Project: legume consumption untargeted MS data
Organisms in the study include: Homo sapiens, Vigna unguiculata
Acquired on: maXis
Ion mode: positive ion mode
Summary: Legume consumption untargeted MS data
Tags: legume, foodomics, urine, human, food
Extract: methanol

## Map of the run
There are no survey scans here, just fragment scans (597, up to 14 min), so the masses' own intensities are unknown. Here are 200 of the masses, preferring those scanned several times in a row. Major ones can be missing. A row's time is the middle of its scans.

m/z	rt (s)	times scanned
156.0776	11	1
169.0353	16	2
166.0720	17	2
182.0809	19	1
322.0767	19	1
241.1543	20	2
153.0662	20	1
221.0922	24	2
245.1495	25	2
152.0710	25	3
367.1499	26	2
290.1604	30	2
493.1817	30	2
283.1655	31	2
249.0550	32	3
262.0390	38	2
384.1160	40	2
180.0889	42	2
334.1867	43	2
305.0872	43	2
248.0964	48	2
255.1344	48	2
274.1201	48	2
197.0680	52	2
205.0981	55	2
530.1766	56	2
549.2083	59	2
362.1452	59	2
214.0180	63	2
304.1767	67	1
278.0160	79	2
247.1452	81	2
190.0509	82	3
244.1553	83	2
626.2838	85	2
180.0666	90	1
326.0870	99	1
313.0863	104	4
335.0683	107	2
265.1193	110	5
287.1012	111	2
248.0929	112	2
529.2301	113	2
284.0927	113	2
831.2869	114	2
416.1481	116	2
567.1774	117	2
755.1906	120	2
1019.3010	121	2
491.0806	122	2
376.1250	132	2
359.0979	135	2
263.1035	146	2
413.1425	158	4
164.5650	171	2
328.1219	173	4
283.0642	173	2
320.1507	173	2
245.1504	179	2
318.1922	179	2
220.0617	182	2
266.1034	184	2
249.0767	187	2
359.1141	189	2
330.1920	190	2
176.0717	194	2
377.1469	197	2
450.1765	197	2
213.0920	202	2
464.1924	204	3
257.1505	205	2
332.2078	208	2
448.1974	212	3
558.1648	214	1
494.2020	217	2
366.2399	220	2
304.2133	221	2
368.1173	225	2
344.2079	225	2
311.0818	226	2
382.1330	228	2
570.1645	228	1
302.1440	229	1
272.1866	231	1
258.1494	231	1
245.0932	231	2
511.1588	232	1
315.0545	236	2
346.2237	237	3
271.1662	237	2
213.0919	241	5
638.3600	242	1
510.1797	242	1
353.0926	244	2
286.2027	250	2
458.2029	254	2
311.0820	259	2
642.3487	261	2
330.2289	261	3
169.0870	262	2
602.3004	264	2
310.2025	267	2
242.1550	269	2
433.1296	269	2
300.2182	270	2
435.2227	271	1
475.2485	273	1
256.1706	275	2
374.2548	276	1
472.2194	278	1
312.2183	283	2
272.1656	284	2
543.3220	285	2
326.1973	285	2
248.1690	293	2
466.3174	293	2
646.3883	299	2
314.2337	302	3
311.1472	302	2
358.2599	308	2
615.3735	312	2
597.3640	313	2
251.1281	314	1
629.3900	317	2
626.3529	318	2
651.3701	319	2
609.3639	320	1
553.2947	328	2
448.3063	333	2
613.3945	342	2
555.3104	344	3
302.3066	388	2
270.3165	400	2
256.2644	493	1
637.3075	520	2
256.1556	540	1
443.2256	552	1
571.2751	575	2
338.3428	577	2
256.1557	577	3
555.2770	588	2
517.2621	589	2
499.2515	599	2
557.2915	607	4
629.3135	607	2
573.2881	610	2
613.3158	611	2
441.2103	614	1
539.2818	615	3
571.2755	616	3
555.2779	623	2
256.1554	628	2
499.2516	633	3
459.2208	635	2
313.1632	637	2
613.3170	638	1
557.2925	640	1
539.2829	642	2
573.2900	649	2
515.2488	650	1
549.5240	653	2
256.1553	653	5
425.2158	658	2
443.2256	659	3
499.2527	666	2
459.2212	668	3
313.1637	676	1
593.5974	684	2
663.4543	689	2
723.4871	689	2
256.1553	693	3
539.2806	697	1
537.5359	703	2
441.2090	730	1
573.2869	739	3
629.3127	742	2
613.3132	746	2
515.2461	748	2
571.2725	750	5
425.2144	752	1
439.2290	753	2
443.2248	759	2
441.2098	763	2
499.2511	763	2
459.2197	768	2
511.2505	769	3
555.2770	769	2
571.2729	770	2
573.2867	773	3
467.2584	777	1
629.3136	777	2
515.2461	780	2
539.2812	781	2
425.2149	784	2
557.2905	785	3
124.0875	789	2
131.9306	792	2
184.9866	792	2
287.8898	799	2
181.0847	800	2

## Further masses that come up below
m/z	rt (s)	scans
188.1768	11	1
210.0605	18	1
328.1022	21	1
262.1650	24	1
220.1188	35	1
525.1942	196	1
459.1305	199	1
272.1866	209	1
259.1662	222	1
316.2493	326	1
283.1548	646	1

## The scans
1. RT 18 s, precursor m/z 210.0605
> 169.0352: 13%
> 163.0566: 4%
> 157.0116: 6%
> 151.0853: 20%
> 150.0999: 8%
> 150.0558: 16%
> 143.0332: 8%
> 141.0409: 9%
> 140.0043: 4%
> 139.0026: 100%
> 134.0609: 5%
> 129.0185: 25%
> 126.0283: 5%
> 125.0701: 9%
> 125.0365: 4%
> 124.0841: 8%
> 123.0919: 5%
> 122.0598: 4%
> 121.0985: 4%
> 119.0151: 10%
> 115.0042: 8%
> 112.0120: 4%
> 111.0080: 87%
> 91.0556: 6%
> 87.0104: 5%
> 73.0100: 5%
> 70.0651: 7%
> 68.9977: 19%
Likely Citric acid, O=C(O)CC(O)(CC(=O)O)C(=O)O (C6H8O7, [M+NH4]+). Estimated probability 0.73. Likely class: Carboxylic acids and derivatives.
Chance of each structure for C6H8O7 [M+NH4]+: 0.73 Citric acid, O=C(O)CC(O)(CC(=O)O)C(=O)O; 0.27 not listed
Peaks: 68.9977 C3HO2+; 111.0080 C5H3O3+; 115.0042 C4H3O4+; 129.0185 C5H5O4+; 141.0409 C3H9O6+ (C3H3NO lost); 169.0352 C4H9O7+ (C2H3N lost)

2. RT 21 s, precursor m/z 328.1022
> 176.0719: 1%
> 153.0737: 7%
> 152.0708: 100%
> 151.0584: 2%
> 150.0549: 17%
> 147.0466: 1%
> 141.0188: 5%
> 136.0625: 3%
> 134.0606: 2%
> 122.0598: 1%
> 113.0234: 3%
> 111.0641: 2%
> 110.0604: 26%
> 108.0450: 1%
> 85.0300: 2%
[M+H]+ of C14H17NO8; probably Acetaminophen glucuronide, CC(=O)Nc1ccc(OC2OC(C(=O)O)C(O)C(O)C2O)cc1 or a near isomer. Estimated probability 0.89. Likely class: Organooxygen compounds.
Peaks: 110.0604 C6H8NO+; 141.0188 C6H5O4+; 150.0549 C8H8NO2+; 152.0708 C8H10NO2+

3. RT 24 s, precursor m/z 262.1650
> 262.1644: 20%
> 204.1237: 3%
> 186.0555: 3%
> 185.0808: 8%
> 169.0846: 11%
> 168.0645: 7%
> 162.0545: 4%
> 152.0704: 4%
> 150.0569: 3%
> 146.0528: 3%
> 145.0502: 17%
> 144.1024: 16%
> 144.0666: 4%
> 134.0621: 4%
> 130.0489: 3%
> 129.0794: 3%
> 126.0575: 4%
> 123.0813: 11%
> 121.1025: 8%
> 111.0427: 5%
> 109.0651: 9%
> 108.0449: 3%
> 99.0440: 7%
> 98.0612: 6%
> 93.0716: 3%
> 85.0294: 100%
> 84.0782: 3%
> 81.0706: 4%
[M+H]+ of CAR 5:0;O, C12H23NO5 (rule-based lipid annotation).
Peaks: 85.0294 C4H5O2+; 98.0612 C5H8NO+; 99.0440 C5H7O2+; 109.0651 C7H9O+; 121.1025 C9H13+; 144.0666 C6H10NO3+; 144.1024 C7H14NO2+; 145.0502 C6H9O4+; 262.1644 C12H24NO5+ (precursor)

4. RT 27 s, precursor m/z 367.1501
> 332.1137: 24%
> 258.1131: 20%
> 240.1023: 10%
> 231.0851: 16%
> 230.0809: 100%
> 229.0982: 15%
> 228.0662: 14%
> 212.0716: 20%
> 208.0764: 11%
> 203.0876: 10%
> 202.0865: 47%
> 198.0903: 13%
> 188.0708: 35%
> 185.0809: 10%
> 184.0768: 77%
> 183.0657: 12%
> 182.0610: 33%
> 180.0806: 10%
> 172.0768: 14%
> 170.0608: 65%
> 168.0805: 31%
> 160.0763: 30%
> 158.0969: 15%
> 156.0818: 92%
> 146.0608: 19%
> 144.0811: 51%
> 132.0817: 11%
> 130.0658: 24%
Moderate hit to 1-beta-D-Glucopyranosyl-L-tryptophan, NC(Cc1cn(C2OC(CO)C(O)C(O)C2O)c2ccccc12)C(=O)O; C17H22N2O7 as [M+H]+. The formula is firmer than the structure.
Peaks: 130.0658 C9H8N+; 132.0817 C9H10N+; 144.0811 C10H10N+; 146.0608 C9H8NO+; 156.0818 C11H10N+; 158.0969 C11H12N+; 160.0763 C10H10NO+; 170.0608 C11H8NO+; 182.0610 C12H8NO+; 184.0768 C12H10NO+; 188.0708 C11H10NO2+; 198.0903 C10H14O4+•; 202.0865 C12H12NO2+; 208.0764 C14H10NO+; 229.0982 C13H13N2O2+; 230.0809 C10H14O6+•; 240.1023 C15H14NO2+; 258.1131 C15H16NO3+; 332.1137 C17H18NO6+ (H2O + NH3 lost)

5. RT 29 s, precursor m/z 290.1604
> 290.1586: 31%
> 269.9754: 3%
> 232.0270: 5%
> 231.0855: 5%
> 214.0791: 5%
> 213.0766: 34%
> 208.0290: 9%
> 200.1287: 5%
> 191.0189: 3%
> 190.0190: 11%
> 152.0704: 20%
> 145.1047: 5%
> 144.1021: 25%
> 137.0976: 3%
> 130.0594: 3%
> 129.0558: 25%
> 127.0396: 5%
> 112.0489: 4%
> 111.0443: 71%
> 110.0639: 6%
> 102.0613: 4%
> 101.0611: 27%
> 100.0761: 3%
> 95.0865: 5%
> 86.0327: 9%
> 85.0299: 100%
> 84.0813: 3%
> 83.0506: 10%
Level 3: CAR 6:1;O2 | C13H23NO6 | [M+H]+. The places of the oxygens and of any double bond are not determined.
Peaks: 83.0506 C5H7O+; 85.0299 C4H5O2+; 95.0865 C7H11+; 101.0611 C5H9O2+; 111.0443 C6H7O2+; 127.0396 C6H7O3+; 129.0558 C6H9O3+; 144.1021 C7H14NO2+; 200.1287 C10H18NO3+ (C3H6O3 lost); 213.0766 C10H13O5+; 290.1586 C13H24NO6+ (precursor)

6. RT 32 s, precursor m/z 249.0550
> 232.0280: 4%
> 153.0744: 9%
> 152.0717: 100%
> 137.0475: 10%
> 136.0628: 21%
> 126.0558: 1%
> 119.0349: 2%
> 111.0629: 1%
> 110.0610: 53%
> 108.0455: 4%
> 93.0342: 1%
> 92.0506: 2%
[M+NH4]+ of C8H9NO5S: Paracetamol sulfate, CC(=O)Nc1ccc(OS(=O)(=O)O)cc1. Estimated probability 0.97. Likely class: Organic sulfuric acids and derivatives.
Chance of each structure for C8H9NO5S [M+NH4]+: 0.97 Paracetamol sulfate, CC(=O)Nc1ccc(OS(=O)(=O)O)cc1; 0.03 not listed
Peaks: 108.0455 C6H6NO+; 110.0610 C6H8NO+; 137.0475 C7H7NO2+•; 152.0717 C8H10NO2+ from *Oc1ccc(NC(C)=O)cc1

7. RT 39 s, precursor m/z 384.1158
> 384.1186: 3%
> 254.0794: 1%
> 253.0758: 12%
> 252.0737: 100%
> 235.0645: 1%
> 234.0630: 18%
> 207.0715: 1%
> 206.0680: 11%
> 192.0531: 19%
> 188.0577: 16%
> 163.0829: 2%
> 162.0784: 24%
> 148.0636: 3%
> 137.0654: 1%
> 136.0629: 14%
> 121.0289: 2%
S-N6-succinyladenosine, C14H17N5O8, [M+H]+, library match (level 2). SMILES OCC1OC(n2cnc3c(NC(CC(=O)O)C(=O)O)ncnc32)C(O)C1O Regioisomers cannot be ruled out by MS2. Compound class: Nucleosides, nucleotides, and analogues / Purine nucleosides.
Peaks: 136.0629 C5H6N5+ protonated adenine; 162.0784 C7H8N5+; 188.0577 C8H6N5O+; 192.0531 C7H6N5O2+; 252.0737 C9H10N5O4+ from *n1cnc2c(NC(CC(=O)O)C(=O)O)ncnc21; 384.1186 C14H18N5O8+ (precursor)

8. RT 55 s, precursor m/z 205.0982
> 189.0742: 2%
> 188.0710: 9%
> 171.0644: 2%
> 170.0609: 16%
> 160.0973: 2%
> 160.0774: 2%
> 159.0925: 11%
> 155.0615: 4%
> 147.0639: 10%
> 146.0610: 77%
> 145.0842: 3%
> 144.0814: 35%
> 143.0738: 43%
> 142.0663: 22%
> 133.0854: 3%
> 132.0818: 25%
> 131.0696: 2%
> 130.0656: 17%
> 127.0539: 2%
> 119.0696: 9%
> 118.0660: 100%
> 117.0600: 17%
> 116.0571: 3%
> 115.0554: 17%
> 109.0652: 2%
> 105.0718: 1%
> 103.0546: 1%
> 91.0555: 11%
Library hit: Tryptophan; C11H12N2O2; [M+H]+; NC(Cc1c[nH]c2ccccc12)C(=O)O.
Peaks: 91.0555 C7H7+; 115.0554 C9H7+ (C2H6N2O2 lost); 118.0660 C8H8N+ from *c1c[nH]c2ccccc12; 130.0656 C9H8N+ indolylmethyl (quinolinium); 132.0818 C9H10N+ from *Cc1c[nH]c2ccccc12; 142.0663 C10H8N+ (CH5NO2 lost); 143.0738 C10H9N+•; 144.0814 C10H10N+ (CH3NO2 lost); 146.0610 C9H8NO+ (C2H5NO lost); 159.0925 C10H11N2+ tryptophan immonium; 170.0609 C11H8NO+ (H2O + NH3 lost); 188.0710 C11H10NO2+ (NH3 lost)

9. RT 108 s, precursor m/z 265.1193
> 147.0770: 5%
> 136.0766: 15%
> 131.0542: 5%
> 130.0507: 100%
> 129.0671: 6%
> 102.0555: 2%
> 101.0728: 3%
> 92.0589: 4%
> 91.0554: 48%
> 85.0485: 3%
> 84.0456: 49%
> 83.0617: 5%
Phenylacetylglutamine, C13H16N2O4, [M+H]+, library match (level 2). SMILES N=C(O)CCC(N=C(O)Cc1ccccc1)C(=O)O.
Peaks: 83.0617 C4H7N2+; 84.0456 C4H6NO+; 91.0554 C7H7+ benzyl/tropylium; 102.0555 C4H8NO2+; 129.0671 C5H9N2O2+; 130.0507 C5H8NO3+ from *C(CCC(=N)O)C(=O)O; 136.0766 C8H10NO+ from *N=C(O)Cc1ccccc1; 147.0770 C5H11N2O3+

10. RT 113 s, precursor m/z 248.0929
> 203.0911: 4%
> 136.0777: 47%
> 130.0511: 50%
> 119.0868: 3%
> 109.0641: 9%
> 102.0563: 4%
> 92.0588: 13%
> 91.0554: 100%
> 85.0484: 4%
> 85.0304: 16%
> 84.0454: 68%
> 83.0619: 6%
[M+H-H2O]+ of C13H15NO5; a weak lead is N-Phenylacetylglutamic acid, O=C(O)CCC(NC(=O)Cc1ccccc1)C(=O)O or something close to it. Estimated probability 0.61.
Chance of each structure for C13H15NO5 [M+H-H2O]+: 0.43 N-Phenylacetylglutamic acid, O=C(O)CCC(NC(=O)Cc1ccccc1)C(=O)O; 0.57 not listed
Peaks: 84.0454 C4H6NO+; 91.0554 C7H7+; 130.0511 C5H8NO3+

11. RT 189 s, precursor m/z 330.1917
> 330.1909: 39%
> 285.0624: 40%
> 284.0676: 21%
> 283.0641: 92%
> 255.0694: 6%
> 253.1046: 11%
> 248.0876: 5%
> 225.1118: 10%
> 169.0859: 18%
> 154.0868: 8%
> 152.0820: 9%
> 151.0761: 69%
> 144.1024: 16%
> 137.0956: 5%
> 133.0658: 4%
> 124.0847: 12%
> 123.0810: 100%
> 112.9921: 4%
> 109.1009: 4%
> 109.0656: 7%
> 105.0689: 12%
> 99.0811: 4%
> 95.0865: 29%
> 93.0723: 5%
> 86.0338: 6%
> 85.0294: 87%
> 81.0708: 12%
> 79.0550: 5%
Fragments are those of a acylcarnitine. Mass fits CAR 9:2;O2, C16H27NO6, as [M+H]+. Only the carbons, unsaturation and extra oxygens of the chain are known.
Peaks: 79.0550 C6H7+; 81.0708 C6H9+; 85.0294 C4H5O2+; 95.0865 C7H11+; 99.0811 C6H11O+; 109.0656 C7H9O+; 109.1009 C8H13+; 133.0658 C9H9O+; 144.1024 C7H14NO2+; 151.0761 C9H11O2+; 154.0868 C8H12NO2+; 330.1909 C16H28NO6+ (precursor)

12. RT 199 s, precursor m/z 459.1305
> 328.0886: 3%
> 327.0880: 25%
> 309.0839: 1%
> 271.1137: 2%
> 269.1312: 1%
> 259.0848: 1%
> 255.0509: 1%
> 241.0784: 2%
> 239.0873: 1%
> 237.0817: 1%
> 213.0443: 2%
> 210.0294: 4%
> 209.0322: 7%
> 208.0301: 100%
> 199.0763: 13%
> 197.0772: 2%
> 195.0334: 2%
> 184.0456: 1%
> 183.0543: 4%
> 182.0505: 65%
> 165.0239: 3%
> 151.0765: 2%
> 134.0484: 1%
Likely CSc1nc(NC(=O)NC(C(=O)O)C(C)O)c2ncn(C3OC(CO)C(O)C3O)c2n1 (C16H22N6O8S, [M+H]+). Estimated probability 0.73. Likely class: Purine nucleosides.
Chance of each structure for C16H22N6O8S [M+H]+: 0.73 CSc1nc(NC(=O)NC(C(=O)O)C(C)O)c2ncn(C3OC(CO)C(O)C3O)c2n1; 0.27 not listed
Peaks: 182.0505 C6H8N5S+; 208.0301 C7H6N5OS+

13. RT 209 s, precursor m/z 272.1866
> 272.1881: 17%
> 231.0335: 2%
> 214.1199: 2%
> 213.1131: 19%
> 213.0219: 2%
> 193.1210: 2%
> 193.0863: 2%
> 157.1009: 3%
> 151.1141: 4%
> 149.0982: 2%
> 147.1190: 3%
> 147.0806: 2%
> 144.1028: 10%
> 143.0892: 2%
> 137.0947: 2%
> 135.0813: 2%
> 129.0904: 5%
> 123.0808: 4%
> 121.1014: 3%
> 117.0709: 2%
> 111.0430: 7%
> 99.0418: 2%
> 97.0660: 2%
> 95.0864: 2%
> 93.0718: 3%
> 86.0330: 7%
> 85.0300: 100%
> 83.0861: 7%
Lipid: CAR 7:1 (C14H25NO4, [M+H]+). Double-bond position and branching are not determined.
Peaks: 83.0861 C6H11+; 144.1028 C7H14NO2+; 213.1131 C11H17O4+ (C3H9N lost); 272.1881 C14H26NO4+ (precursor)

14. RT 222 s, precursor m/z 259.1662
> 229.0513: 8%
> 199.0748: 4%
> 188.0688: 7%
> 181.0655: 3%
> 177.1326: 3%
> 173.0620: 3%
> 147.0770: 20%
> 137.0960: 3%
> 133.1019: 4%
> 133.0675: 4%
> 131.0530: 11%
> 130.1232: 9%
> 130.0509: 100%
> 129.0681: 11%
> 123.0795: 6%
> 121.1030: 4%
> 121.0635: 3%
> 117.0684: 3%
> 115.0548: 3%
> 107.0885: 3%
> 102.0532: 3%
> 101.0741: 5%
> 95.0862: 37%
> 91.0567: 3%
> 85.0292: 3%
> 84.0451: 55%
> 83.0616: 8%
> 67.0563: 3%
[M+H]+ of C12H22N2O4; a weak lead is 4-methylhexanoylglutamine, CCC(C)CCC(=O)NC(CCC(N)=O)C(=O)O or something close to it. Estimated probability 0.52. Likely class: Carboxylic acids and derivatives.
Peaks: 83.0616 C4H7N2+; 84.0451 C4H6NO+; 95.0862 C7H11+; 130.0509 C5H8NO3+; 130.1232 C7H16NO+; 147.0770 C5H11N2O3+

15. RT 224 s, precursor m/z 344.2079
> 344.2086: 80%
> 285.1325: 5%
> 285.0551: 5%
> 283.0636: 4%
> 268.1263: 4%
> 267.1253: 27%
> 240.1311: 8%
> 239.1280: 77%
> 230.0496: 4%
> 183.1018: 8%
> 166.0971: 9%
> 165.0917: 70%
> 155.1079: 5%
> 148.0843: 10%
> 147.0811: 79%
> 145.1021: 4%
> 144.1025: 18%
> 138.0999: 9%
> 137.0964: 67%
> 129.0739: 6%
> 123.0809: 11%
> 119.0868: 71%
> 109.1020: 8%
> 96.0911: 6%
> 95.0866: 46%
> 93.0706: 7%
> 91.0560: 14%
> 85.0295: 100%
acylcarnitine; CAR 10:2;O2; C17H29NO6; [M+H]+. The places of the oxygens and of any double bond are not determined.
Peaks: 85.0295 C4H5O2+; 93.0706 C7H9+; 95.0866 C7H11+; 109.1020 C8H13+; 119.0868 C9H11+; 137.0964 C9H13O+; 144.1025 C7H14NO2+; 147.0811 C10H11O+; 155.1079 C9H15O2+; 165.0917 C10H13O2+; 183.1018 C10H15O3+; 267.1253 C14H19O5+; 344.2086 C17H30NO6+ (precursor)

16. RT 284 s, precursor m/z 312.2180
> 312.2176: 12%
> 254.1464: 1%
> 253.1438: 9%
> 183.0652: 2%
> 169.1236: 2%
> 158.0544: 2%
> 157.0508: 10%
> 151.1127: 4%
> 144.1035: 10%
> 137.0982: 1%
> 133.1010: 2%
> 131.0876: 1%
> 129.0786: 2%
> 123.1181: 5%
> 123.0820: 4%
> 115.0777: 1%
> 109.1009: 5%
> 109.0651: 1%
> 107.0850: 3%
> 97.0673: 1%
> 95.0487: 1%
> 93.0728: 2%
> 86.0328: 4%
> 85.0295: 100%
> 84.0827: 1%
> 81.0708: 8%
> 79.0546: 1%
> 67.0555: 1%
Fragments are those of a acylcarnitine. Mass fits CAR 10:2, C17H29NO4, as [M+H]+. The chain is known only by its carbons and double bonds.
Peaks: 81.0708 C6H9+; 85.0295 C4H5O2+; 109.1009 C8H13+; 123.1181 C9H15+; 144.1035 C7H14NO2+; 157.0508 C7H9O4+; 253.1438 C14H21O4+ (C3H9N lost); 312.2176 C17H30NO4+ (precursor)

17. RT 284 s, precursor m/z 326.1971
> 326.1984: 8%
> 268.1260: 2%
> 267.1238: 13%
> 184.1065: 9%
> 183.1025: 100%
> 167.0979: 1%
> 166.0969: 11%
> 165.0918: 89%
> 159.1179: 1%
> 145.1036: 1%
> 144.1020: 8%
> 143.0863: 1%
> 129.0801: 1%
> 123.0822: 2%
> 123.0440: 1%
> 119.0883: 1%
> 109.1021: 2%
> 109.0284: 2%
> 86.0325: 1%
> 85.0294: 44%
[M+H]+ of CAR 10:3;O, C17H27NO5 (rule-based lipid annotation).
Peaks: 85.0294 C4H5O2+; 144.1020 C7H14NO2+; 165.0918 C10H13O2+; 183.1025 C10H15O3+; 267.1238 C14H19O5+ (C3H9N lost); 326.1984 C17H28NO5+ (precursor)

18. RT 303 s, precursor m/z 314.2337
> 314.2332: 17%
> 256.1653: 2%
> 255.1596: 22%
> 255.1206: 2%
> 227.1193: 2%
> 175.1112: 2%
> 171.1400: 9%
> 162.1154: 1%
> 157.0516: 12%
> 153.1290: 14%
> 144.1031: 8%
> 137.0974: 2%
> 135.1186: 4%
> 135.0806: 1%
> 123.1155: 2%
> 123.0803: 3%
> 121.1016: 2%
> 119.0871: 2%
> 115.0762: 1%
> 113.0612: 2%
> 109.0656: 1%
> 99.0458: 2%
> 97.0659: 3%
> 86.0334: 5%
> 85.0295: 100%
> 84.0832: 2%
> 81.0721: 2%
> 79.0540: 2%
CAR 10:1, C17H31NO4, [M+H]+; acylcarnitine by its class-specific fragments.
Peaks: 85.0295 C4H5O2+; 135.1186 C10H15+; 144.1031 C7H14NO2+; 153.1290 C10H17O+; 171.1400 C10H19O2+; 255.1596 C14H23O4+ (C3H9N lost); 314.2332 C17H32NO4+ (precursor)

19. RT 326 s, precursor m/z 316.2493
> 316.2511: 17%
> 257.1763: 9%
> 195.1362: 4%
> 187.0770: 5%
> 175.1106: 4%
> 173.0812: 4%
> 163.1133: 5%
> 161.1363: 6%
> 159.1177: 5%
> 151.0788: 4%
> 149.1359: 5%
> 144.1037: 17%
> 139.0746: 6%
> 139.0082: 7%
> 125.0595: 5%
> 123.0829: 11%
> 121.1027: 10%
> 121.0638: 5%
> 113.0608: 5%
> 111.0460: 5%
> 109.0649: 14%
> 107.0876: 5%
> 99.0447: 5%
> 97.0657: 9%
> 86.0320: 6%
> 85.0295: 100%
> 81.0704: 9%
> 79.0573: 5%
CAR 10:0, C17H33NO4, [M+H]+; acylcarnitine by its class-specific fragments. Branching and the place of the chain on the backbone are not determined.
Peaks: 81.0704 C6H9+; 85.0295 C4H5O2+; 97.0657 C6H9O+; 99.0447 C5H7O2+; 109.0649 C7H9O+; 113.0608 C6H9O2+; 121.1027 C9H13+; 125.0595 C7H9O2+; 144.1037 C7H14NO2+; 159.1177 C12H15+; 163.1133 C11H15O+; 173.0812 C8H13O4+; 257.1763 C14H25O4+ (C3H9N lost); 316.2511 C17H34NO4+ (precursor)

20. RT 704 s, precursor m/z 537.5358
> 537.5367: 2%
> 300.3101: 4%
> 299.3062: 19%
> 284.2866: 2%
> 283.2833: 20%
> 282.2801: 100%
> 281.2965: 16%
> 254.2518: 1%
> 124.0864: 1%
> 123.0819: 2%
[M+H]+ of C34H68N2O2; a weak lead is N-[2-(hexadecanoylamino)ethyl]hexadecanamide, CCCCCCCCCCCCCCCC(=O)NCCNC(=O)CCCCCCCCCCCCCCC or something close to it. Estimated probability 0.68.
Peaks: 281.2965 C18H37N2+; 282.2801 C18H36NO+; 299.3062 C18H39N2O+; 537.5367 C34H69N2O2+ (precursor)

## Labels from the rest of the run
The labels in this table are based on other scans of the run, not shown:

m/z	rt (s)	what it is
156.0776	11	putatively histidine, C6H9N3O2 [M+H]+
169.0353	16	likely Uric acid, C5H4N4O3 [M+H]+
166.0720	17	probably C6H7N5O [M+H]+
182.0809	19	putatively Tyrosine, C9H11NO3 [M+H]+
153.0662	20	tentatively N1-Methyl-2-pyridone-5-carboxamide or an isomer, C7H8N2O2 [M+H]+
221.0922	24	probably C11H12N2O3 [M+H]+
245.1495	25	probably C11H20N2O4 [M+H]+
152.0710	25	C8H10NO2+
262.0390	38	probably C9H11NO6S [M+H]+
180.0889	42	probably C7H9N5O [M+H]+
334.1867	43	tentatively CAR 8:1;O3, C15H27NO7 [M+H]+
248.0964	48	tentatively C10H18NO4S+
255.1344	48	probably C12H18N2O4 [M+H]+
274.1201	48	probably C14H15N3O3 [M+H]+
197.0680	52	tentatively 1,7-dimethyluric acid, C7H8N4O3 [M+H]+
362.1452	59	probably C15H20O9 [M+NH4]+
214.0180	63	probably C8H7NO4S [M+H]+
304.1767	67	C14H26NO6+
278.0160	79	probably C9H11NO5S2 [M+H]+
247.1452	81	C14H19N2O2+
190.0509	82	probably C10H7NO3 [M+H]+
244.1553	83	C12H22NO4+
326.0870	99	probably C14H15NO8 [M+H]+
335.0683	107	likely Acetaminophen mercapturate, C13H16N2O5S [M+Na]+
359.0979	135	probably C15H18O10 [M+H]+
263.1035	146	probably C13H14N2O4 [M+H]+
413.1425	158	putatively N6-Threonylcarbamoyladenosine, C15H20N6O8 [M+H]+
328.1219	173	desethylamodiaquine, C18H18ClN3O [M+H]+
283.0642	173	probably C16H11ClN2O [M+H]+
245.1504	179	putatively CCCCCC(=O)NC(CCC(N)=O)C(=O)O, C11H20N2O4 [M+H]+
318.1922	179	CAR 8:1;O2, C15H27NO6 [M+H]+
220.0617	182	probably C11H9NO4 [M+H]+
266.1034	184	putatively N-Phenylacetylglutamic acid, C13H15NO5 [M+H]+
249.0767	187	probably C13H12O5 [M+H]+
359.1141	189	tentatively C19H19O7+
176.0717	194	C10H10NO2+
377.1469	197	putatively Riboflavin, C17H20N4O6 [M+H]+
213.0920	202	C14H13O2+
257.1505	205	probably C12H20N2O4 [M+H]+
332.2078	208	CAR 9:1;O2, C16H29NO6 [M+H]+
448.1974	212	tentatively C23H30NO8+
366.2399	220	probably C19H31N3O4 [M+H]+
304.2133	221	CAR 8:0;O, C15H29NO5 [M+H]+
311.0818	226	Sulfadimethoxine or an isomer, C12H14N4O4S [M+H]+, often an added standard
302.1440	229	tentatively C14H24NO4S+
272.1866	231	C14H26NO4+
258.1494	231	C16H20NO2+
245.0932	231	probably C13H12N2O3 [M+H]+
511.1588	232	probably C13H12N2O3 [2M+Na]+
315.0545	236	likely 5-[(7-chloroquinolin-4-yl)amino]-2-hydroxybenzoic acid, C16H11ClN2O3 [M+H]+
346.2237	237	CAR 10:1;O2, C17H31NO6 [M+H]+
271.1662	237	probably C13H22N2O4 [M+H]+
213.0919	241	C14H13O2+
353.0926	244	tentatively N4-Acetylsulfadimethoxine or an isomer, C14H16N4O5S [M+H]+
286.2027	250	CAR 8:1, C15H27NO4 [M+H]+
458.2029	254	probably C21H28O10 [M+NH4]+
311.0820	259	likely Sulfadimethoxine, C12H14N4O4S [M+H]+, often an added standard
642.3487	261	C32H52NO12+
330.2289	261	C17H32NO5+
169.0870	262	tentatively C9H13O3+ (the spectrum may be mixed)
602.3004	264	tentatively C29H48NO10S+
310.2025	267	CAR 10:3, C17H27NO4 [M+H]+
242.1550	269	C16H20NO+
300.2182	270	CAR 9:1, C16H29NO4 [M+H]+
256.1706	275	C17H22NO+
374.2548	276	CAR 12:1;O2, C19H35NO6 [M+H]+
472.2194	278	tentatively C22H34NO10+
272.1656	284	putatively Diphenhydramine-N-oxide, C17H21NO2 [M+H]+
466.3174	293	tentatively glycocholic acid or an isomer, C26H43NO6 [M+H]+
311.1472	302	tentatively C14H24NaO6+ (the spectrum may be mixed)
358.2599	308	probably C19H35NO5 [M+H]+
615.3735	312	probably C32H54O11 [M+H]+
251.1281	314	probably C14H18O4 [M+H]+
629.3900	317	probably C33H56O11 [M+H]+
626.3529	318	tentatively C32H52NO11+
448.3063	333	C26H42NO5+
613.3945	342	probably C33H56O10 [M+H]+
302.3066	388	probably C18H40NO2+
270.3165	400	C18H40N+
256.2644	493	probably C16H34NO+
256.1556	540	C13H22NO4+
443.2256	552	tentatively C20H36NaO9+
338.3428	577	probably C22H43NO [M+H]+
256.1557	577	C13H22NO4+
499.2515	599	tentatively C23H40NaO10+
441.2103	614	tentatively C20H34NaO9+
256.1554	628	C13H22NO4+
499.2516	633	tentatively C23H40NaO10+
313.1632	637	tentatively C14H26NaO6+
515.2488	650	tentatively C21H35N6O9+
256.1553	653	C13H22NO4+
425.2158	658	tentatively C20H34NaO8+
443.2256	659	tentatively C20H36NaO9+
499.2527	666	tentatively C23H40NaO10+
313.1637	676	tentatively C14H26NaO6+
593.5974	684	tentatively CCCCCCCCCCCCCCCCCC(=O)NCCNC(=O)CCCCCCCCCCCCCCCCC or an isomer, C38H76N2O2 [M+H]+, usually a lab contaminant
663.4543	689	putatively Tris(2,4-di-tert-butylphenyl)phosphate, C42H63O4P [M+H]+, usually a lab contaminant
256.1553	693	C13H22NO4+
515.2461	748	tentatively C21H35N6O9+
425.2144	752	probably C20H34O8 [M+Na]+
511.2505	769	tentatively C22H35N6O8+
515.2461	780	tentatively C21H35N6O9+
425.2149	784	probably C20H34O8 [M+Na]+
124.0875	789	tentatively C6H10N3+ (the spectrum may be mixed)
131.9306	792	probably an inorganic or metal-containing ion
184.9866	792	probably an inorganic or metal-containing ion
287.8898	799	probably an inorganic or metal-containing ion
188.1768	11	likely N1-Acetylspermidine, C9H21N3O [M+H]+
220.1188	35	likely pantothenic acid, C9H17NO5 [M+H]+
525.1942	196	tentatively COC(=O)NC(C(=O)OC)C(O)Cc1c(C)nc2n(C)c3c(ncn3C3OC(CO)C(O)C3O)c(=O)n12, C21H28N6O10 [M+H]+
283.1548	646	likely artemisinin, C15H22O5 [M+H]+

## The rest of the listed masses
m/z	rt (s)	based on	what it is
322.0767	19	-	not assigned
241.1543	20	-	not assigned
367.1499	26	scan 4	tentatively 1-beta-D-Glucopyranosyl-L-tryptophan or an isomer, C17H22N2O7 [M+H]+
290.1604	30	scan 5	CAR 6:1;O2, C13H23NO6 [M+H]+
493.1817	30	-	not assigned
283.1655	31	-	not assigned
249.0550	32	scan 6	Paracetamol sulfate, C8H9NO5S [M+NH4]+
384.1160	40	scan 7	putatively S-N6-succinyladenosine, C14H17N5O8 [M+H]+
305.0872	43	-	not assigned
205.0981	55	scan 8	putatively Tryptophan, C11H12N2O2 [M+H]+
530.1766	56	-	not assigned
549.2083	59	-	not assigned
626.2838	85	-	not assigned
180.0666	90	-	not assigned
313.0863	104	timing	probably [M+H]+ of the molecule that gives 335.0683 (likely Acetaminophen mercapturate)
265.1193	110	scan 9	putatively Phenylacetylglutamine, C13H16N2O4 [M+H]+
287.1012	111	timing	probably [M+Na]+ of the molecule that gives 265.1193 (putatively Phenylacetylglutamine)
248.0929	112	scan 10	tentatively N-Phenylacetylglutamic acid or an isomer, C13H15NO5 [M+H-H2O]+
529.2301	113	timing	probably [2M+H]+ of the molecule that gives 265.1193 (putatively Phenylacetylglutamine)
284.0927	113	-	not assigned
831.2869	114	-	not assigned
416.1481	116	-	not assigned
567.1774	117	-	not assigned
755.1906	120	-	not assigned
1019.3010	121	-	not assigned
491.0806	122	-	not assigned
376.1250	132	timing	probably [M+NH4]+ of the molecule that gives 359.0979 (C15H18O10)
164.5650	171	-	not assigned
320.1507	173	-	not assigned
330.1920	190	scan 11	CAR 9:2;O2, C16H27NO6 [M+H]+
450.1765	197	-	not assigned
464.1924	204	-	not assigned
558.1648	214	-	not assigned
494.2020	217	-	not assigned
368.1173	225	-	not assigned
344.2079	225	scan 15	CAR 10:2;O2, C17H29NO6 [M+H]+
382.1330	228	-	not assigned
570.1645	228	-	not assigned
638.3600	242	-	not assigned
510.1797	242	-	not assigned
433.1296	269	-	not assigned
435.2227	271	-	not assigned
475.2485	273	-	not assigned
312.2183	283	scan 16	CAR 10:2, C17H29NO4 [M+H]+
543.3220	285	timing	probably [2M+H]+ of the molecule that gives 272.1656 (putatively Diphenhydramine-N-oxide)
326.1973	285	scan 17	CAR 10:3;O, C17H27NO5 [M+H]+
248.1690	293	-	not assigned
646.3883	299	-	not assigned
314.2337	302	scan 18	CAR 10:1, C17H31NO4 [M+H]+
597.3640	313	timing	probably [M+H-H2O]+ of the molecule that gives 615.3735 (C32H54O11)
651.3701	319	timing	probably [M+Na]+ of the molecule that gives 629.3900 (C33H56O11)
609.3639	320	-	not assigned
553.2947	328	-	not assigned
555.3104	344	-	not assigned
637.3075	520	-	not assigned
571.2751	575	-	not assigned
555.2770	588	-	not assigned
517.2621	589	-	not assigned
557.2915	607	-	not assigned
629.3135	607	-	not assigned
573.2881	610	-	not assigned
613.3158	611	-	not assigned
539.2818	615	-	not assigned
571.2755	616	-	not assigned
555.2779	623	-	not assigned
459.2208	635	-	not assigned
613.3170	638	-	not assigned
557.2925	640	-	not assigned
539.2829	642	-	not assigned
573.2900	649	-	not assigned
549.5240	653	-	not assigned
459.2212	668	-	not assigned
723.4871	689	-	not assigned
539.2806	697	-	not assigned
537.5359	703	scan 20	tentatively N-[2-(hexadecanoylamino)ethyl]hexadecanamide or an isomer, C34H68N2O2 [M+H]+, usually a lab contaminant
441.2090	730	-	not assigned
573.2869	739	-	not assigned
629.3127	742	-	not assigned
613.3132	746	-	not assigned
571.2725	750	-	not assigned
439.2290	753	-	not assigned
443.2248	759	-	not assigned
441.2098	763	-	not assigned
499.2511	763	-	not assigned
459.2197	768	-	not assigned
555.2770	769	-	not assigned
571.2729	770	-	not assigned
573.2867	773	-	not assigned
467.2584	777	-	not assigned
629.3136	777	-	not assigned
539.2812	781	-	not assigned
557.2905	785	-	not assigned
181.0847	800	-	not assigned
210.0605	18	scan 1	likely Citric acid, C6H8O7 [M+NH4]+
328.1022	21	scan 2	likely Acetaminophen glucuronide or an isomer, C14H17NO8 [M+H]+
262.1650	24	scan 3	CAR 5:0;O, C12H23NO5 [M+H]+
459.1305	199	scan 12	likely CSc1nc(NC(=O)NC(C(=O)O)C(C)O)c2ncn(C3OC(CO)C(O)C3O)c2n1, C16H22N6O8S [M+H]+
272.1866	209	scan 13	CAR 7:1, C14H25NO4 [M+H]+
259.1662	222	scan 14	tentatively 4-methylhexanoylglutamine or an isomer, C12H22N2O4 [M+H]+
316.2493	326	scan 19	CAR 10:0, C17H33NO4 [M+H]+

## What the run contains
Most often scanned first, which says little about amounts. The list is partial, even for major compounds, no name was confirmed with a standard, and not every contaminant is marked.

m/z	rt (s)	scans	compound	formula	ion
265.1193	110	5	putatively Phenylacetylglutamine	C13H16N2O4	[M+H]+
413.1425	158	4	putatively N6-Threonylcarbamoyladenosine	C15H20N6O8	[M+H]+
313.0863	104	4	likely Acetaminophen mercapturate	C13H16N2O5S	probably [M+H]+
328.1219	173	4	desethylamodiaquine	C18H18ClN3O	[M+H]+
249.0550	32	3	Paracetamol sulfate	C8H9NO5S	[M+NH4]+
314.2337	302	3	CAR 10:1	C17H31NO4	[M+H]+
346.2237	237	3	CAR 10:1;O2	C17H31NO6	[M+H]+
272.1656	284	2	putatively Diphenhydramine-N-oxide	C17H21NO2	[M+H]+
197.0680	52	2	tentatively 1,7-dimethyluric acid	C7H8N4O3	[M+H]+
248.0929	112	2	tentatively N-Phenylacetylglutamic acid or an isomer	C13H15NO5	[M+H-H2O]+
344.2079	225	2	CAR 10:2;O2	C17H29NO6	[M+H]+
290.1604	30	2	CAR 6:1;O2	C13H23NO6	[M+H]+
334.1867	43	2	tentatively CAR 8:1;O3	C15H27NO7	[M+H]+
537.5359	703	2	tentatively N-[2-(hexadecanoylamino)ethyl]hexadecanamide or an isomer, usually a lab contaminant	C34H68N2O2	[M+H]+
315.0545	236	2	likely 5-[(7-chloroquinolin-4-yl)amino]-2-hydroxybenzoic acid	C16H11ClN2O3	[M+H]+
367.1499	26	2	tentatively 1-beta-D-Glucopyranosyl-L-tryptophan or an isomer	C17H22N2O7	[M+H]+
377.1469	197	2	putatively Riboflavin	C17H20N4O6	[M+H]+
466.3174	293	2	tentatively glycocholic acid or an isomer	C26H43NO6	[M+H]+
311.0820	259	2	likely Sulfadimethoxine, often an added standard	C12H14N4O4S	[M+H]+
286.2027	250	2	CAR 8:1	C15H27NO4	[M+H]+
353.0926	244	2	tentatively N4-Acetylsulfadimethoxine or an isomer	C14H16N4O5S	[M+H]+
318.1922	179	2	CAR 8:1;O2	C15H27NO6	[M+H]+
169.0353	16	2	likely Uric acid	C5H4N4O3	[M+H]+
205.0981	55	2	putatively Tryptophan	C11H12N2O2	[M+H]+
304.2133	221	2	CAR 8:0;O	C15H29NO5	[M+H]+
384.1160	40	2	putatively S-N6-succinyladenosine	C14H17N5O8	[M+H]+
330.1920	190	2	CAR 9:2;O2	C16H27NO6	[M+H]+
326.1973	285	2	CAR 10:3;O	C17H27NO5	[M+H]+
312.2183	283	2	CAR 10:2	C17H29NO4	[M+H]+
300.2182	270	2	CAR 9:1	C16H29NO4	[M+H]+
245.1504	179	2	putatively CCCCCC(=O)NC(CCC(N)=O)C(=O)O	C11H20N2O4	[M+H]+
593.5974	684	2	tentatively CCCCCCCCCCCCCCCCCC(=O)NCCNC(=O)CCCCCCCCCCCCCCCCC or an isomer, usually a lab contaminant	C38H76N2O2	[M+H]+
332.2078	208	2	CAR 9:1;O2	C16H29NO6	[M+H]+
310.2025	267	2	CAR 10:3	C17H27NO4	[M+H]+
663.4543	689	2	putatively Tris(2,4-di-tert-butylphenyl)phosphate, usually a lab contaminant	C42H63O4P	[M+H]+
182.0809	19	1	putatively Tyrosine	C9H11NO3	[M+H]+
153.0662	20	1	tentatively N1-Methyl-2-pyridone-5-carboxamide or an isomer	C7H8N2O2	[M+H]+
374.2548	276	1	CAR 12:1;O2	C19H35NO6	[M+H]+
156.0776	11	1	putatively histidine	C6H9N3O2	[M+H]+
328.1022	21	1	likely Acetaminophen glucuronide or an isomer	C14H17NO8	[M+H]+
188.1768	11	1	likely N1-Acetylspermidine	C9H21N3O	[M+H]+
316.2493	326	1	CAR 10:0	C17H33NO4	[M+H]+
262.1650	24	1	CAR 5:0;O	C12H23NO5	[M+H]+
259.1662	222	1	tentatively 4-methylhexanoylglutamine or an isomer	C12H22N2O4	[M+H]+
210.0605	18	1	likely Citric acid	C6H8O7	[M+NH4]+
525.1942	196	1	tentatively COC(=O)NC(C(=O)OC)C(O)Cc1c(C)nc2n(C)c3c(ncn3C3OC(CO)C(O)C3O)c(=O)n12	C21H28N6O10	[M+H]+
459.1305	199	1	likely CSc1nc(NC(=O)NC(C(=O)O)C(C)O)c2ncn(C3OC(CO)C(O)C3O)c2n1	C16H22N6O8S	[M+H]+
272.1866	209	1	CAR 7:1	C14H25NO4	[M+H]+
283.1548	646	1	likely artemisinin	C15H22O5	[M+H]+
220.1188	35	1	likely pantothenic acid	C9H17NO5	[M+H]+